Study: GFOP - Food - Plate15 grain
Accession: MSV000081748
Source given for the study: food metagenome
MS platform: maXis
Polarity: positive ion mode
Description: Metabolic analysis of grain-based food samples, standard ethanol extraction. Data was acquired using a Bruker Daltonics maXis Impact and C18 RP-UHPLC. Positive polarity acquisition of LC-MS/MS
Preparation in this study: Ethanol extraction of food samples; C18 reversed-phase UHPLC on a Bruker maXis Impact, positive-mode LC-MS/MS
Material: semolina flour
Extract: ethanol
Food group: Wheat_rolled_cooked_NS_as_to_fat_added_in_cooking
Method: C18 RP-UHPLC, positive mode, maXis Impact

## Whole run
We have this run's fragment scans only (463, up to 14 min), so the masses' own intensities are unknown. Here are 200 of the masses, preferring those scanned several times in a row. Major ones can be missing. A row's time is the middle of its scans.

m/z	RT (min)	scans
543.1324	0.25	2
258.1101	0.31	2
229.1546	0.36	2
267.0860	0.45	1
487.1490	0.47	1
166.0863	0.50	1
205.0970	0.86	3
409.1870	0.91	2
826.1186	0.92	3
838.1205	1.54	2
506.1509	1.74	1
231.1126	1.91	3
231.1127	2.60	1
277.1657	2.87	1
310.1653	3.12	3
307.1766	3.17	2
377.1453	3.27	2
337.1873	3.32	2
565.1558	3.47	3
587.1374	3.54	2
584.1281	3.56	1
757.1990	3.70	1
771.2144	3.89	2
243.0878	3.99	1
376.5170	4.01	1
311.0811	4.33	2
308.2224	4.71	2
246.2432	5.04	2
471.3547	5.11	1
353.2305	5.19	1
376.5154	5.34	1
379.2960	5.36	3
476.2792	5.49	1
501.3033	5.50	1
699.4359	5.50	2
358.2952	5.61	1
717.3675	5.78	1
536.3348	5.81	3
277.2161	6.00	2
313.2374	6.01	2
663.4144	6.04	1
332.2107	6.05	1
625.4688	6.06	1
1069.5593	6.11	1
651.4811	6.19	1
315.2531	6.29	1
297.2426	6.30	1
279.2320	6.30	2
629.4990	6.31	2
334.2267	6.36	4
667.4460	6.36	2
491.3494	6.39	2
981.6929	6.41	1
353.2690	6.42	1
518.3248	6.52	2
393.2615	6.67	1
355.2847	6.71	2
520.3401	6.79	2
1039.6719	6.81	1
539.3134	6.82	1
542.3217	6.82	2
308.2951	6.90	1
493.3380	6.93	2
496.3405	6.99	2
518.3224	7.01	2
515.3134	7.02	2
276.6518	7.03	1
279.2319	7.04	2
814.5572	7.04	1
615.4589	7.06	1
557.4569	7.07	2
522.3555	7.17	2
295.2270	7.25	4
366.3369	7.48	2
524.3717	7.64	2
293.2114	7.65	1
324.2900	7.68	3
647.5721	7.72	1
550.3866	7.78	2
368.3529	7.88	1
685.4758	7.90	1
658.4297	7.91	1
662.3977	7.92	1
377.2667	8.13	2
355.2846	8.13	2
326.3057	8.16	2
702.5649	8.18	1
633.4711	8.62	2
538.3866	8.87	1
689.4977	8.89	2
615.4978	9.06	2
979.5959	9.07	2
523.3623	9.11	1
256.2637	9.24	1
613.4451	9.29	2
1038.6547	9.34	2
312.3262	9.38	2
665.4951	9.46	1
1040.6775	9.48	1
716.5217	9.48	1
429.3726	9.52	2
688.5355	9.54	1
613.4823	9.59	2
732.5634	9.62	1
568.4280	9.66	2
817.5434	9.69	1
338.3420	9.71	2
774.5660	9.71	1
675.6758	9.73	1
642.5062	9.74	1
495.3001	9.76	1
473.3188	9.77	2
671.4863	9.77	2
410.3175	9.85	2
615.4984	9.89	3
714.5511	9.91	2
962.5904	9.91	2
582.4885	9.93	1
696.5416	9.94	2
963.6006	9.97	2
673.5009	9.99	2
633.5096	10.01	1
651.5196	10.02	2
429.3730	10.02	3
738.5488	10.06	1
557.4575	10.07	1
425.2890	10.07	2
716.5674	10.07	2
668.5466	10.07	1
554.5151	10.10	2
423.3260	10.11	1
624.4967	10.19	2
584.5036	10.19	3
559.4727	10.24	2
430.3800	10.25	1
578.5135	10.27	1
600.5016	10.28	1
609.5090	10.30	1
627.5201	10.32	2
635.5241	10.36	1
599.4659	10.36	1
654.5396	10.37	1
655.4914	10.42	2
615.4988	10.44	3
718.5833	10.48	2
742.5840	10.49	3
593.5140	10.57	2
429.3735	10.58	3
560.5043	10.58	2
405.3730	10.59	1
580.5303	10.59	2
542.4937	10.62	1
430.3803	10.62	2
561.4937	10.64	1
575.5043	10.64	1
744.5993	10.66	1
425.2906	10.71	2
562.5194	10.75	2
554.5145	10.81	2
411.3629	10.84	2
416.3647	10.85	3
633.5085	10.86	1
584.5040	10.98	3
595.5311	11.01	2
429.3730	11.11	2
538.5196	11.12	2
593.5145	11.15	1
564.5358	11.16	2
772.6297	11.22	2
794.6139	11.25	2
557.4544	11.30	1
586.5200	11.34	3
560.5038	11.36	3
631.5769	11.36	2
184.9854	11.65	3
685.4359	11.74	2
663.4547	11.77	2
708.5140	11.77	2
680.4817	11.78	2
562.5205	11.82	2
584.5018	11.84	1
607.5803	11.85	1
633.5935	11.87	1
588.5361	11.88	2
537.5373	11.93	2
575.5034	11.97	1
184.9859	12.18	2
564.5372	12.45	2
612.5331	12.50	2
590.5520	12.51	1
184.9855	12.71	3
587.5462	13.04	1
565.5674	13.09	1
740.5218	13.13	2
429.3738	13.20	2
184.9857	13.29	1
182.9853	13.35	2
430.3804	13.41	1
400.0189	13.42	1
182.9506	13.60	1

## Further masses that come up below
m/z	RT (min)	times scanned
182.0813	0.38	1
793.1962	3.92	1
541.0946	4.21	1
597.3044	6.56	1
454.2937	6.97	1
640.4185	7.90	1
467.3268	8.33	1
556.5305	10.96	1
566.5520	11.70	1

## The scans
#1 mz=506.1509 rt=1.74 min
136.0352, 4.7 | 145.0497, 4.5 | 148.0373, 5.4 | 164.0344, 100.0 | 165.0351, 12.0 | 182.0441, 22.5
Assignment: [M+H]+ of C20H27NO14; probably DIBOA + O-Hex-Hex, O=C1C(OC2OC(CO)C(OC3OC(CO)C(O)C(O)C3O)C(O)C2O)Oc2ccccc2N1O or a near isomer.
Candidates for C20H27NO14 [M+H]+, with the chance of each:
DIBOA + O-Hex-Hex, O=C1C(OC2OC(CO)C(OC3OC(CO)C(O)C(O)C3O)C(O)C2O)Oc2ccccc2N1O, p=18%
O=C1C(OC2OC(COC3OC(CO)C(O)C(O)C3O)C(O)C(O)C2O)Oc2ccccc2N1O (in silico), p=4%
not listed, p=78%
Assigned peaks:
145.0497 = C6H9O4+
164.0344 = C8H6NO3+
182.0441 = C8H8NO4+

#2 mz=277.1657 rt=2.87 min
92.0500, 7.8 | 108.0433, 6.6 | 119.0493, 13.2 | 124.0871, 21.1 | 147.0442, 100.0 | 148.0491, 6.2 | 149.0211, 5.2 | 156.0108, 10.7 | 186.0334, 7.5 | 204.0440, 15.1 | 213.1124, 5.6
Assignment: [M+H]+ of C14H20N4O2; best candidate, uncertain: Coumaroyl agmatine, NC(N)=NCCCCNC(=O)C=Cc1ccc(O)cc1.
Candidates for C14H20N4O2 [M+H]+, with the chance of each:
Coumaroyl agmatine, NC(N)=NCCCCNC(=O)C=Cc1ccc(O)cc1, p=67%
not listed, p=33%
Assigned peaks:
92.0500 = C6H6N+ (C8H15N3O2 lost)
119.0493 = C8H7O+ (C6H14N4O lost)
124.0871 = C6H10N3+ (C8H11NO2 lost)
147.0442 = C9H7O2+ (C5H14N4 lost)

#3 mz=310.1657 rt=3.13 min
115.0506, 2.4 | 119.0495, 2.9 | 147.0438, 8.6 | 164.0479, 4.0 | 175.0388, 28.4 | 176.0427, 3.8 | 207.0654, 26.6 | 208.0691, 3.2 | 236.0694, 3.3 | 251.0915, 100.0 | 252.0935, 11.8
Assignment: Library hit: Sinapine; C16H24NO5; [M]+; C(=O)(C=Cc1cc(OC)c(O)c(OC)c1)OCC[N+](C)(C)C.
Assigned peaks:
119.0495 = C8H7O+ (C8H17NO4 lost)
147.0438 = C9H7O2+ coumaroyl acylium
207.0654 = C11H11O4+ (piece *C(=O)C=Cc1cc(OC)c(O)c(OC)c1)
251.0915 = C13H15O5+ (piece *CCOC(=O)C=Cc1cc(OC)c(O)c(OC)c1)

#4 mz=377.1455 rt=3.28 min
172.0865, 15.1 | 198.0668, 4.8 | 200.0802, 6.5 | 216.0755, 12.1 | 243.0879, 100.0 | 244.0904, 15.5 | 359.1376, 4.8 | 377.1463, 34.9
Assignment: Putatively Riboflavin (C17H20N4O6, [M+H]+): Cc1cc2nc3c(=O)[nH]c(=O)nc-3n(CC(O)C(O)C(O)CO)c2cc1C Isomers are not excluded.
Assigned peaks:
172.0865 = C10H10N3+
198.0668 = C11H8N3O+ (C6H13NO5 lost)
243.0879 = C12H11N4O2+ (piece *n1c2nc(=O)[nH]c(=O)c-2nc2cc(C)c(C)cc21)
377.1463 = C17H21N4O6+ (precursor)

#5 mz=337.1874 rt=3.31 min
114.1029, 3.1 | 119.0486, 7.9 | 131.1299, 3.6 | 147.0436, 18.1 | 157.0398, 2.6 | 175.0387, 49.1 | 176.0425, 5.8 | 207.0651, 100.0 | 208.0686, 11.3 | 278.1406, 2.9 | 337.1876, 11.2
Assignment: [M+H]+ of C16H24N4O4; best candidate, uncertain: Sinapoylagmatine, COc1cc(C=CC(=O)NCCCCN=C(N)N)cc(OC)c1O.
Candidates for C16H24N4O4 [M+H]+, with the chance of each:
Sinapoylagmatine, COc1cc(C=CC(=O)NCCCCN=C(N)N)cc(OC)c1O, p=66%
not listed, p=34%
Assigned peaks:
119.0486 = C8H7O+
147.0436 = C9H7O2+ (C7H18N4O2 lost)
175.0387 = C10H7O3+ (C6H18N4O lost)
207.0651 = C11H11O4+ (C5H14N4 lost)
337.1876 = C16H25N4O4+ (precursor)

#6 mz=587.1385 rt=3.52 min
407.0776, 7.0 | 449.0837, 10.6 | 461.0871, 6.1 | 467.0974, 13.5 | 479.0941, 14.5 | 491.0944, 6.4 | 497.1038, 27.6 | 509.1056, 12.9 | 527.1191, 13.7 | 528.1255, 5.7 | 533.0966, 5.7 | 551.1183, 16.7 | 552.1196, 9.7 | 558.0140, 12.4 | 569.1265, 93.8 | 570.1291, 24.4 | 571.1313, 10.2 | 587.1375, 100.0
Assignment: [M+Na]+ of C26H28O14; best candidate, uncertain: Schaftoside, O=c1cc(-c2ccc(O)cc2)oc2c(C3OCC(O)C(O)C3O)c(O)c(C3OC(CO)C(O)C(O)C3O)c(O)c12.
Candidates for C26H28O14 [M+Na]+, with the chance of each:
Schaftoside, O=c1cc(-c2ccc(O)cc2)oc2c(C3OCC(O)C(O)C3O)c(O)c(C3OC(CO)C(O)C(O)C3O)c(O)c12, p=60%
Isoschaftoside, O=c1cc(-c2ccc(O)cc2)oc2c(C3OC(CO)C(O)C(O)C3O)c(O)c(C3OCC(O)C(O)C3O)c(O)c12, p=11%
COc1ccc(-c2cc(=O)c3c(O)c(C4OCC(O)C(O)C4O)c(O)c(C4OCC(O)C(O)C4O)c3o2)cc1O, p=3%
not listed, p=26%
Assigned peaks:
449.0837 = C22H18NaO9+ (C4H10O5 lost)
461.0871 = C25H17O9+
467.0974 = C24H19O10+
479.0941 = C23H20NaO10+ (C3H8O4 lost)
497.1038 = C23H22NaO11+ (C3H6O3 lost)
527.1191 = C26H23O12+
569.1265 = C26H26NaO13+ (H2O lost)
587.1375 = C26H28NaO14+ (precursor)

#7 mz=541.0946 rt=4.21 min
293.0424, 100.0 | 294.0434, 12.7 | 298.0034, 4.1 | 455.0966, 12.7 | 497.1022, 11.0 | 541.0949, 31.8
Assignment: [M+Na]+ of C24H22O13; probably O=C(O)CC(=O)OCC1OC(Oc2cc(O)c3c(=O)cc(-c4ccc(O)cc4)oc3c2)C(O)C(O)C1O or a near isomer.
Candidates for C24H22O13 [M+Na]+, with the chance of each:
O=C(O)CC(=O)OCC1OC(Oc2cc(O)c3c(=O)cc(-c4ccc(O)cc4)oc3c2)C(O)C(O)C1O, p=16%
Malonylgenistin, O=C(O)CC(=O)OCC1OC(Oc2cc(O)c3c(=O)c(-c4ccc(O)cc4)coc3c2)C(O)C(O)C1O, p=6%
not listed, p=78%
Assigned peaks:
293.0424 = C15H10NaO5+
541.0949 = C24H22NaO13+ (precursor)

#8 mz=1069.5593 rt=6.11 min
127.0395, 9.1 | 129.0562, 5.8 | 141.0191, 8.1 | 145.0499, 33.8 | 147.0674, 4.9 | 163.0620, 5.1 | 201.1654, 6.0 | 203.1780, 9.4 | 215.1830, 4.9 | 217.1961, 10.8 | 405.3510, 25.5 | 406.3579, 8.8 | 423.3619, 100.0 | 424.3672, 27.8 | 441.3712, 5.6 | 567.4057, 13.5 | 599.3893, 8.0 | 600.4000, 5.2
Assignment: [M+H]+ of C54H84O21; probably Soyasaponin bg, CC1=C(O)C(=O)CC(OC2CC(C)(C)CC3C4=CCC5C6(C)CCC(OC7OC(C(=O)O)C(O)C(O)C7OC7OC(CO)C(O)C(O)C7OC7OC(C)C(O)C(O)C7O)C(C)(CO)C6CCC5(C)C4(C)CCC23C)O1 or a near isomer.
Assigned peaks:
127.0395 = C6H7O3+
141.0191 = C6H5O4+
145.0499 = C6H9O4+
405.3510 = C30H45+
423.3619 = C30H47O+
441.3712 = C30H49O2+

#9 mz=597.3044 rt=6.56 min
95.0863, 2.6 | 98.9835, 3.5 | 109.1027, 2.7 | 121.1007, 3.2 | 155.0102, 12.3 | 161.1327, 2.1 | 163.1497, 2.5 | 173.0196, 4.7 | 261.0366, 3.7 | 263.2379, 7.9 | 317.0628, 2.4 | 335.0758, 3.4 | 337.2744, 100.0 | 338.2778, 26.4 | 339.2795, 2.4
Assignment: Tentatively the lipid LPI 18:2 (C27H49O12P, [M+H]+).
Assigned peaks:
155.0102 = C3H8O5P+
263.2379 = C18H31O+
337.2744 = C21H37O3+

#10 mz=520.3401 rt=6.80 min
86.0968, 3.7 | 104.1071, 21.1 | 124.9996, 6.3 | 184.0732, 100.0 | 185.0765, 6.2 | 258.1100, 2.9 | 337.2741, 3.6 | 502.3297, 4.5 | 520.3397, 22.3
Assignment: Fragments are those of a lysophosphatidylcholine. Mass fits LPC 18:2, C26H50NO7P, as [M+H]+.
Assigned peaks:
104.1071 = C5H14NO+
124.9996 = C2H6O4P+
184.0732 = C5H15NO4P+
502.3297 = C26H49NO6P+ (H2O lost)
520.3397 = C26H51NO7P+ (precursor)

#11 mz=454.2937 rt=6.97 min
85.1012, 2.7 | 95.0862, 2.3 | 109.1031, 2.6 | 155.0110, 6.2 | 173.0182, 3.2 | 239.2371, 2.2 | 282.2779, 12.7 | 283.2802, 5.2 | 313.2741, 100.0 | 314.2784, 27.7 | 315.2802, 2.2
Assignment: [M+H]+ of LPE 16:0, C21H44NO7P (rule-based lipid annotation). Branching and the place of the chain on the backbone are not determined.
Assigned peaks:
155.0110 = C3H8O5P+
282.2779 = C18H36NO+ (C3H9O6P lost)
313.2741 = C19H37O3+ (C2H8NO4P lost)

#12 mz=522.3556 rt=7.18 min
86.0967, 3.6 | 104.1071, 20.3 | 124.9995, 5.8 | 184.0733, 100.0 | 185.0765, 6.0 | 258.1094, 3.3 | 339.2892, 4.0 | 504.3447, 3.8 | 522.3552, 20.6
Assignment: [M+H]+ of LPC 18:1, C26H52NO7P (rule-based lipid annotation).
Assigned peaks:
104.1071 = C5H14NO+
124.9995 = C2H6O4P+
184.0733 = C5H15NO4P+
339.2892 = C21H39O3+ (C5H14NO4P lost)
522.3552 = C26H53NO7P+ (precursor)

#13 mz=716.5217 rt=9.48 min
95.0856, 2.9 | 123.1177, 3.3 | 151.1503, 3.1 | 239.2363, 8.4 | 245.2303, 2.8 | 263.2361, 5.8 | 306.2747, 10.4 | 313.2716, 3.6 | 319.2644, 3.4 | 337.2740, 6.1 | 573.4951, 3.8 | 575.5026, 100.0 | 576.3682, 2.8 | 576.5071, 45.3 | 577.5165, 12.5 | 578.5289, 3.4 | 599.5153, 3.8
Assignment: phosphatidylethanolamine; PE 34:2; C39H74NO8P; [M+H]+. Only the total of carbons and double bonds is known.
Assigned peaks:
239.2363 = C16H31O+
263.2361 = C18H31O+
337.2740 = C21H37O3+
575.5026 = C37H67O4+ (C2H8NO4P lost)
577.5165 = C37H69O4+ (C2H6NO4P lost)

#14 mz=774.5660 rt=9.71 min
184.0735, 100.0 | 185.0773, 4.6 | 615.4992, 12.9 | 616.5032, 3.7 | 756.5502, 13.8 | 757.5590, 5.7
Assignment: Tentatively the lipid PC 34:2;O (C42H80NO9P, [M+H]+).
Assigned peaks:
184.0735 = C5H15NO4P+
615.4992 = C39H67O5+

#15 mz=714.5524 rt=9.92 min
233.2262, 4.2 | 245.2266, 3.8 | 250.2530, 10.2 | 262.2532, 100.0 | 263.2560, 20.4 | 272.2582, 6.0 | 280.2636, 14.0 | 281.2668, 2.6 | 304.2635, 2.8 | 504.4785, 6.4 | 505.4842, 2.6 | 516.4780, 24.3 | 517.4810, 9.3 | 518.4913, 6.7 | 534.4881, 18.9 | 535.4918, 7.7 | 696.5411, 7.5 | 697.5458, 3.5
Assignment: Tentatively the lipid HexCer 34:2;O3 (C40H75NO9, [M+H]+).
Assigned peaks:
233.2262 = C17H29+
250.2530 = C17H32N+
262.2532 = C18H32N+
272.2582 = C16H34NO2+
280.2636 = C18H34NO+
504.4785 = C33H62NO2+
516.4780 = C34H62NO2+ (C6H14O7 lost)
518.4913 = C34H64NO2+ (C6H12O7 lost)
534.4881 = C34H64NO3+ (C6H12O6 lost)
696.5411 = C40H74NO8+ (H2O lost)

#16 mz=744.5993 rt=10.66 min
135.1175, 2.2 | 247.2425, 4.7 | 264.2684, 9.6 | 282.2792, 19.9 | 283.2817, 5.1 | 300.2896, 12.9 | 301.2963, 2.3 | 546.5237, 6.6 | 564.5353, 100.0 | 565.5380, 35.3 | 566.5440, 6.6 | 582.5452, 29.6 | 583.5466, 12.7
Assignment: [M+H]+ of HexCer 36:1;O3, C42H81NO9.
Assigned peaks:
247.2425 = C18H31+
264.2684 = C18H34N+
282.2792 = C18H36NO+
300.2896 = C18H38NO2+
546.5237 = C36H68NO2+ (C6H14O7 lost)
564.5353 = C36H70NO3+ (C6H12O6 lost)
582.5452 = C36H72NO4+ (C6H10O5 lost)

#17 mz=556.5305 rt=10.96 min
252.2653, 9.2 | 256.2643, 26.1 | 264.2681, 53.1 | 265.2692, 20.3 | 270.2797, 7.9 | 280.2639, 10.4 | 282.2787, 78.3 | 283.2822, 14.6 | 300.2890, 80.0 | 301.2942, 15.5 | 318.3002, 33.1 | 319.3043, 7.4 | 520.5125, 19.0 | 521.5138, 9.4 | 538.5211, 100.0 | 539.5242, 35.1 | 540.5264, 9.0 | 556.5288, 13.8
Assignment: Probably Cer 34:0;O3, C34H69NO4, as [M+H]+.
Assigned peaks:
256.2643 = C16H34NO+
264.2681 = C18H34N+
270.2797 = C17H36NO+
280.2639 = C18H34NO+
282.2787 = C18H36NO+
300.2890 = C18H38NO2+
318.3002 = C18H40NO3+
538.5211 = C34H68NO3+ (H2O lost)
556.5288 = C34H70NO4+ (precursor)

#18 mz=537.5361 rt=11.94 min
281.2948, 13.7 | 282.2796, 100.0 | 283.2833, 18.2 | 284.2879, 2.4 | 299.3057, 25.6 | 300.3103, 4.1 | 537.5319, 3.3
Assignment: [M+H]+ of C34H68N2O2; a weak lead is N-[2-(hexadecanoylamino)ethyl]hexadecanamide, CCCCCCCCCCCCCCCC(=O)NCCNC(=O)CCCCCCCCCCCCCCC or something close to it. Class: Fatty Acyls.
Assigned peaks:
281.2948 = C18H37N2+
282.2796 = C18H36NO+
299.3057 = C18H39N2O+
537.5319 = C34H69N2O2+ (precursor)

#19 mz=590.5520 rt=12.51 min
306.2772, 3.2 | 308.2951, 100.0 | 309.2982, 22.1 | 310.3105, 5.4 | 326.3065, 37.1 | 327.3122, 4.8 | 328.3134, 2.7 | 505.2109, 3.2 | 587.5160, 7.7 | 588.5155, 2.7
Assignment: [M+H]+ of C38H71NO3; a weak lead is 2-[(9Z)-octadecenoylamino]ethyl (9Z)-octadecenoate, CCCCCCCCC=CCCCCCCCC(=O)NCCOC(=O)CCCCCCCC=CCCCCCCCC or something close to it.
Assigned peaks:
308.2951 = C20H38NO+
310.3105 = C20H40NO+
326.3065 = C20H40NO2+

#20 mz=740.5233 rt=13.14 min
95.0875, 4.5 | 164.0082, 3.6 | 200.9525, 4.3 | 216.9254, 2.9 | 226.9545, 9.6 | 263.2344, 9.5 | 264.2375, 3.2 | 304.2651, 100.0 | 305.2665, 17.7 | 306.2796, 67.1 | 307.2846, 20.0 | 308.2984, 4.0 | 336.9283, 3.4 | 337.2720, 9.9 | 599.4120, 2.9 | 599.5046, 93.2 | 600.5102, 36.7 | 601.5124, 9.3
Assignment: [M+H]+ of PE 36:4, C41H74NO8P (rule-based lipid annotation).
Assigned peaks:
306.2796 = C20H36NO+
599.5046 = C39H67O4+ (C2H8NO4P lost)

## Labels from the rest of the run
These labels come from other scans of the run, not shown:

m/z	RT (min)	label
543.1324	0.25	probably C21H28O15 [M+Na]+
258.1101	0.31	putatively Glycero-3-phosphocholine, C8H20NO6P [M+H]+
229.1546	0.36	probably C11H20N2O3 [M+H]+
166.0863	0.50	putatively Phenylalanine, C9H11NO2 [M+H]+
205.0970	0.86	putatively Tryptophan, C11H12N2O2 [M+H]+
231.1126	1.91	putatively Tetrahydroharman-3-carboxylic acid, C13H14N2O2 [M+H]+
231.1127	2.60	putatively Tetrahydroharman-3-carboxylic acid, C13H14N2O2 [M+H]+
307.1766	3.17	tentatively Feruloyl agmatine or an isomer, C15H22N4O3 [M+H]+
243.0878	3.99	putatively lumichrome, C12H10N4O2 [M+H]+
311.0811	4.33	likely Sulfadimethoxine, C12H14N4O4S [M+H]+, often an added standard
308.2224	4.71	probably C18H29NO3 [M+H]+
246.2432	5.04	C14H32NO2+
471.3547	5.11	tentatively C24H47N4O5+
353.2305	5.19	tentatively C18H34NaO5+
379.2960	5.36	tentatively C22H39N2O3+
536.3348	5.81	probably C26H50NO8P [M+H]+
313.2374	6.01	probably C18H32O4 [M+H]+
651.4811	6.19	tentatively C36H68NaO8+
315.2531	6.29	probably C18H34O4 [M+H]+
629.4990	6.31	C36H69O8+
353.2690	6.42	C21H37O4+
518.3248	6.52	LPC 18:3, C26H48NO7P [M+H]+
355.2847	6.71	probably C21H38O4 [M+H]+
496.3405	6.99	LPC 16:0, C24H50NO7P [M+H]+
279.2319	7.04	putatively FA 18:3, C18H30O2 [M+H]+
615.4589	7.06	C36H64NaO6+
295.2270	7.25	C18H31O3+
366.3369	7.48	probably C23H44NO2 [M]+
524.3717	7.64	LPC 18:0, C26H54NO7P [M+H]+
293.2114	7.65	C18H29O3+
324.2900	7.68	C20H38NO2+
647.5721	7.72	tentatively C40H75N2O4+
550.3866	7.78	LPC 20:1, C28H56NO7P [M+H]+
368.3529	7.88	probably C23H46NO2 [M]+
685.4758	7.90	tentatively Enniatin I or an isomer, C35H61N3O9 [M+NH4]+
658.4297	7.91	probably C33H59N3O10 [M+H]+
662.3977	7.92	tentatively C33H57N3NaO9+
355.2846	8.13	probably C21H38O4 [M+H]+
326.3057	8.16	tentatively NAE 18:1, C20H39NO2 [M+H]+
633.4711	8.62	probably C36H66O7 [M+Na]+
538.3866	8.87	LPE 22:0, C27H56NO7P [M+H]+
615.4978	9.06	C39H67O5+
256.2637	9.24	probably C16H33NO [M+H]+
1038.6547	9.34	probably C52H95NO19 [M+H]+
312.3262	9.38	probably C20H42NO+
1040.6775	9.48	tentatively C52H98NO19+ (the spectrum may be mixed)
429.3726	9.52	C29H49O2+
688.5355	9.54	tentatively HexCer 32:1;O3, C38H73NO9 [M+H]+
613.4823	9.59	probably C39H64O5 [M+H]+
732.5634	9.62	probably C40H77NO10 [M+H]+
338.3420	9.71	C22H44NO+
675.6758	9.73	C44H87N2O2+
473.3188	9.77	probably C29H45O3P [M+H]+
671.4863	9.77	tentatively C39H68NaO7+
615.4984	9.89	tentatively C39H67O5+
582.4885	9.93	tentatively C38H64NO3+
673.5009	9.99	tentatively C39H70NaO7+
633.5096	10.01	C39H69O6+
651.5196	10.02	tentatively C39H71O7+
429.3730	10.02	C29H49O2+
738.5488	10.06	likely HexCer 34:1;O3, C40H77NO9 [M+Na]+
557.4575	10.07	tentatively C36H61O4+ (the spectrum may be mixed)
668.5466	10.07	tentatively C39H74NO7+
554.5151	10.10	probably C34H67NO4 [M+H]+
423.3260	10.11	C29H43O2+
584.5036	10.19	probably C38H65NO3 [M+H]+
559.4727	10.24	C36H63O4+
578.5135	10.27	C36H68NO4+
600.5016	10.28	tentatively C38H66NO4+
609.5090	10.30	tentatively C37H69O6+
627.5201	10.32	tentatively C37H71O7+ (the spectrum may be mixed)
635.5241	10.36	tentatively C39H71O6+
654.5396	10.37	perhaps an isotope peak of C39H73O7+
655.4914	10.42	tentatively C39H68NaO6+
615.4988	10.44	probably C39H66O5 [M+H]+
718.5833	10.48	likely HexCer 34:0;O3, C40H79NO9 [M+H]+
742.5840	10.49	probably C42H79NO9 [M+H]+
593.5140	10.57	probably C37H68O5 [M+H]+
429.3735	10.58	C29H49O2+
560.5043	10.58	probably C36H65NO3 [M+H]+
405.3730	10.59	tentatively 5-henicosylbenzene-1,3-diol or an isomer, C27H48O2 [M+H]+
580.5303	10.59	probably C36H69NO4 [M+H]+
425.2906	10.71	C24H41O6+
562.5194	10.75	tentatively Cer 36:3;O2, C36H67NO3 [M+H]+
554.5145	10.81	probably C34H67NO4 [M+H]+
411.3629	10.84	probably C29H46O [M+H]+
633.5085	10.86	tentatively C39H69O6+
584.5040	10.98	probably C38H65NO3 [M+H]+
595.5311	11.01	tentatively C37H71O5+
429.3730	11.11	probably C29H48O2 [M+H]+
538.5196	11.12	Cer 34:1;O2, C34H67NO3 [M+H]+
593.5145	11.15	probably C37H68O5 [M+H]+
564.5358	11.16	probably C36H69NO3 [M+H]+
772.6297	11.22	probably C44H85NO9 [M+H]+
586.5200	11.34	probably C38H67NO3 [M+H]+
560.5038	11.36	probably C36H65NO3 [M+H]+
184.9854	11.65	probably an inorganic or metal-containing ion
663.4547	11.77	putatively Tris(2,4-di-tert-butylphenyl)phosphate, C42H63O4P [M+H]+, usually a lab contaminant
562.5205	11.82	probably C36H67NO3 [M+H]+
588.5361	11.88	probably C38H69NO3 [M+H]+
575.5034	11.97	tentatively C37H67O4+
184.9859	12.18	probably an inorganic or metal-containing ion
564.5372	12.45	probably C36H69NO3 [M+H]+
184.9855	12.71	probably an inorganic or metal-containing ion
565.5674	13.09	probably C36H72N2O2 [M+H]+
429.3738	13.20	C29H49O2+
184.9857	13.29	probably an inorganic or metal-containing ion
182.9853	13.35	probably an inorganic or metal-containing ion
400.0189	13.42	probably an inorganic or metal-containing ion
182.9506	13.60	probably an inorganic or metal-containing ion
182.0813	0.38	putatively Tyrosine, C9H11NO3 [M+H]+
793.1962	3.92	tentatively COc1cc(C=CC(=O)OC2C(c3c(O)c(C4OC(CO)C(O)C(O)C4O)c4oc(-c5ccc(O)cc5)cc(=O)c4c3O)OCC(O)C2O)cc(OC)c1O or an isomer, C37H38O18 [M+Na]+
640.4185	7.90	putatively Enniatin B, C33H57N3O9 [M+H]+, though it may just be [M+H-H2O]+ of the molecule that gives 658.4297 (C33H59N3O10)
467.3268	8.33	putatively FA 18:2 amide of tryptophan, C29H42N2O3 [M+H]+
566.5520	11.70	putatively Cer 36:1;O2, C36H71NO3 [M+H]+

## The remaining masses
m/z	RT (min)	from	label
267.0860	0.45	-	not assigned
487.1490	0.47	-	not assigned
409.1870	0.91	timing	probably [2M+H]+ of the molecule that gives 205.0970 (putatively Tryptophan)
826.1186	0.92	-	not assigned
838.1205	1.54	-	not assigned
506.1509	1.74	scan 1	likely DIBOA + O-Hex-Hex or an isomer, C20H27NO14 [M+H]+
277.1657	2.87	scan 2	tentatively Coumaroyl agmatine, C14H20N4O2 [M+H]+
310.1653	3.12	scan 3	putatively Sinapine, C16H24NO5 [M]+
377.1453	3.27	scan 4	putatively Riboflavin, C17H20N4O6 [M+H]+
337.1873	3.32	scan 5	tentatively Sinapoylagmatine, C16H24N4O4 [M+H]+
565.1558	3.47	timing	probably [M+H]+ of the molecule that gives 587.1374 (tentatively Schaftoside)
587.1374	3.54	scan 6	tentatively Schaftoside, C26H28O14 [M+Na]+
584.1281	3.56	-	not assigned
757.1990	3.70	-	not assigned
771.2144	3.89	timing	probably [M+H]+ of the molecule that gives 793.1962 (C37H38O18)
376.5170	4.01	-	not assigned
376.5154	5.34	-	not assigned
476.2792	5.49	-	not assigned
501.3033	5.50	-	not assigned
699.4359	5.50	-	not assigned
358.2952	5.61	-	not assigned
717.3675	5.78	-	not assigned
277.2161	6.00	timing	probably [M+H-2H2O]+ of the molecule that gives 313.2374 (C18H32O4)
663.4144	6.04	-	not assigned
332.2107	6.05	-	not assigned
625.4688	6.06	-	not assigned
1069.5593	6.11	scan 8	likely Soyasaponin bg or an isomer, C54H84O21 [M+H]+
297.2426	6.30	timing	probably [M+H-H2O]+ of the molecule that gives 315.2531 (C18H34O4)
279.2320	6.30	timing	probably [M+H-2H2O]+ of the molecule that gives 315.2531 (C18H34O4)
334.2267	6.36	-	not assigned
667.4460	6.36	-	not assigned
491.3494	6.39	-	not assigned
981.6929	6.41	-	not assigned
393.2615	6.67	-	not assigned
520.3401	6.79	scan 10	LPC 18:2, C26H50NO7P [M+H]+
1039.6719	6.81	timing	probably [2M+H]+ of the molecule that gives 520.3401 (LPC 18:2)
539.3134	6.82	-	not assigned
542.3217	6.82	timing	probably [M+Na]+ of the molecule that gives 520.3401 (LPC 18:2)
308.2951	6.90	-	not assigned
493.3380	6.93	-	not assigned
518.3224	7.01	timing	probably [M+Na]+ of the molecule that gives 496.3405 (LPC 16:0)
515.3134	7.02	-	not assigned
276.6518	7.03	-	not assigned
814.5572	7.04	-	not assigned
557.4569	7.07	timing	probably [2M+H]+ of the molecule that gives 279.2319 (putatively FA 18:3)
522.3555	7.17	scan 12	LPC 18:1, C26H52NO7P [M+H]+
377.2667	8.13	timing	probably [M+Na]+ of the molecule that gives 355.2846 (C21H38O4)
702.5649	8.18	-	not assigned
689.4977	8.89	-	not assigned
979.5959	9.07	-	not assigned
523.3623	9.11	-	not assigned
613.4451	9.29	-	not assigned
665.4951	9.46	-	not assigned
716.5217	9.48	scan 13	PE 34:2, C39H74NO8P [M+H]+
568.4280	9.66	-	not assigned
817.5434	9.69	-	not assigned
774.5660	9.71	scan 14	tentatively PC 34:2;O, C42H80NO9P [M+H]+
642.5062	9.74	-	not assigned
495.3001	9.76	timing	probably [M+Na]+ of the molecule that gives 473.3188 (C29H45O3P)
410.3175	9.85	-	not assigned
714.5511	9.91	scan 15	tentatively HexCer 34:2;O3, C40H75NO9 [M+H]+
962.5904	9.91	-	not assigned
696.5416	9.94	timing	probably [M+H-H2O]+ of the molecule that gives 714.5511 (tentatively HexCer 34:2;O3)
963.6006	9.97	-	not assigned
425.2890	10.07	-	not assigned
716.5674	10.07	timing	probably [M+H]+ of the molecule that gives 738.5488 (likely HexCer 34:1;O3)
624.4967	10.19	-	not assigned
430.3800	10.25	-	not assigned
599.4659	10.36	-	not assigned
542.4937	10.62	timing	probably [M+H-H2O]+ of the molecule that gives 560.5043 (C36H65NO3)
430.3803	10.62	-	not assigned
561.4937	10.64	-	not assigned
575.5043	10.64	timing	probably [M+H-H2O]+ of the molecule that gives 593.5140 (C37H68O5)
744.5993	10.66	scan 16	HexCer 36:1;O3, C42H81NO9 [M+H]+
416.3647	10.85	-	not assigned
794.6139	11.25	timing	probably [M+Na]+ of the molecule that gives 772.6297 (C44H85NO9)
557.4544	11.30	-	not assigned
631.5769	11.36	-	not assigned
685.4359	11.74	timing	probably [M+Na]+ of the molecule that gives 663.4547 (putatively Tris(2,4-di-tert-butylphenyl)phosphate), usually a lab contaminant
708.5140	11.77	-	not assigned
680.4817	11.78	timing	probably [M+NH4]+ of the molecule that gives 663.4547 (putatively Tris(2,4-di-tert-butylphenyl)phosphate), usually a lab contaminant
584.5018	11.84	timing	probably [M+Na]+ of the molecule that gives 562.5205 (C36H67NO3)
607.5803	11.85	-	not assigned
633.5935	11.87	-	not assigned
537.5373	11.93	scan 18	tentatively N-[2-(hexadecanoylamino)ethyl]hexadecanamide or an isomer, C34H68N2O2 [M+H]+, usually a lab contaminant
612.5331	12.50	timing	probably [M+Na]+ of the molecule that gives 590.5520 (C38H71NO3)
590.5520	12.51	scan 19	tentatively 2-[(9Z)-octadecenoylamino]ethyl (9Z)-octadecenoate or an isomer, C38H71NO3 [M+H]+
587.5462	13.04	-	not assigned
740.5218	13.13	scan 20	PE 36:4, C41H74NO8P [M+H]+
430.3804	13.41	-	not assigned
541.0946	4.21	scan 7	likely O=C(O)CC(=O)OCC1OC(Oc2cc(O)c3c(=O)cc(-c4ccc(O)cc4)oc3c2)C(O)C(O)C1O or an isomer, C24H22O13 [M+Na]+
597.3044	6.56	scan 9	tentatively LPI 18:2, C27H49O12P [M+H]+
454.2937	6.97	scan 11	LPE 16:0, C21H44NO7P [M+H]+
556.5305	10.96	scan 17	likely Cer 34:0;O3, C34H69NO4 [M+H]+

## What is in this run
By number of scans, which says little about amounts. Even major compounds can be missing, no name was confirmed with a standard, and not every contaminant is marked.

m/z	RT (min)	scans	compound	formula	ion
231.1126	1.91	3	putatively Tetrahydroharman-3-carboxylic acid	C13H14N2O2	[M+H]+
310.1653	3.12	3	putatively Sinapine	C16H24NO5	[M]+
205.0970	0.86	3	putatively Tryptophan	C11H12N2O2	[M+H]+
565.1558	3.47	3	tentatively Schaftoside	C26H28O14	probably [M+H]+
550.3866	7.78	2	LPC 20:1	C28H56NO7P	[M+H]+
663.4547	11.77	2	putatively Tris(2,4-di-tert-butylphenyl)phosphate, usually a lab contaminant	C42H63O4P	[M+H]+
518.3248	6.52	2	LPC 18:3	C26H48NO7P	[M+H]+
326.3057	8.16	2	tentatively NAE 18:1	C20H39NO2	[M+H]+
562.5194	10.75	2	tentatively Cer 36:3;O2	C36H67NO3	[M+H]+
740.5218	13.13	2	PE 36:4	C41H74NO8P	[M+H]+
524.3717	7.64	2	LPC 18:0	C26H54NO7P	[M+H]+
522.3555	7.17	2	LPC 18:1	C26H52NO7P	[M+H]+
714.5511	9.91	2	tentatively HexCer 34:2;O3	C40H75NO9	[M+H]+
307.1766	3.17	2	tentatively Feruloyl agmatine or an isomer	C15H22N4O3	[M+H]+
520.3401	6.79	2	LPC 18:2	C26H50NO7P	[M+H]+
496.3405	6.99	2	LPC 16:0	C24H50NO7P	[M+H]+
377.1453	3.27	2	putatively Riboflavin	C17H20N4O6	[M+H]+
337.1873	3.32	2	tentatively Sinapoylagmatine	C16H24N4O4	[M+H]+
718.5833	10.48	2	likely HexCer 34:0;O3	C40H79NO9	[M+H]+
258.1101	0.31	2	putatively Glycero-3-phosphocholine	C8H20NO6P	[M+H]+
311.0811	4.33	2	likely Sulfadimethoxine, often an added standard	C12H14N4O4S	[M+H]+
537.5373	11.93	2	tentatively N-[2-(hexadecanoylamino)ethyl]hexadecanamide or an isomer, usually a lab contaminant	C34H68N2O2	[M+H]+
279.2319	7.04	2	putatively FA 18:3	C18H30O2	[M+H]+
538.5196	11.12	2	Cer 34:1;O2	C34H67NO3	[M+H]+
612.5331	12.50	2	tentatively 2-[(9Z)-octadecenoylamino]ethyl (9Z)-octadecenoate or an isomer	C38H71NO3	probably [M+Na]+
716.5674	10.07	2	likely HexCer 34:1;O3	C40H77NO9	probably [M+H]+
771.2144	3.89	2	tentatively COc1cc(C=CC(=O)OC2C(c3c(O)c(C4OC(CO)C(O)C(O)C4O)c4oc(-c5ccc(O)cc5)cc(=O)c4c3O)OCC(O)C2O)cc(OC)c1O or an isomer	C37H38O18	probably [M+H]+
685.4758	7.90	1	tentatively Enniatin I or an isomer	C35H61N3O9	[M+NH4]+
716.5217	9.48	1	PE 34:2	C39H74NO8P	[M+H]+
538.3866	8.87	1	LPE 22:0	C27H56NO7P	[M+H]+
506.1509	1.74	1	likely DIBOA + O-Hex-Hex or an isomer	C20H27NO14	[M+H]+
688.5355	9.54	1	tentatively HexCer 32:1;O3	C38H73NO9	[M+H]+
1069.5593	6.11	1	likely Soyasaponin bg or an isomer	C54H84O21	[M+H]+
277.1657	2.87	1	tentatively Coumaroyl agmatine	C14H20N4O2	[M+H]+
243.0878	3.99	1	putatively lumichrome	C12H10N4O2	[M+H]+
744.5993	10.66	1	HexCer 36:1;O3	C42H81NO9	[M+H]+
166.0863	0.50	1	putatively Phenylalanine	C9H11NO2	[M+H]+
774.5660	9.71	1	tentatively PC 34:2;O	C42H80NO9P	[M+H]+
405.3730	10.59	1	tentatively 5-henicosylbenzene-1,3-diol or an isomer	C27H48O2	[M+H]+
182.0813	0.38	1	putatively Tyrosine	C9H11NO3	[M+H]+
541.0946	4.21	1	likely O=C(O)CC(=O)OCC1OC(Oc2cc(O)c3c(=O)cc(-c4ccc(O)cc4)oc3c2)C(O)C(O)C1O or an isomer	C24H22O13	[M+Na]+
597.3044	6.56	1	tentatively LPI 18:2	C27H49O12P	[M+H]+
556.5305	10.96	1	likely Cer 34:0;O3	C34H69NO4	[M+H]+
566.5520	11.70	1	putatively Cer 36:1;O2	C36H71NO3	[M+H]+
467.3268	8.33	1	putatively FA 18:2 amide of tryptophan	C29H42N2O3	[M+H]+
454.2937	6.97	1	LPE 16:0	C21H44NO7P	[M+H]+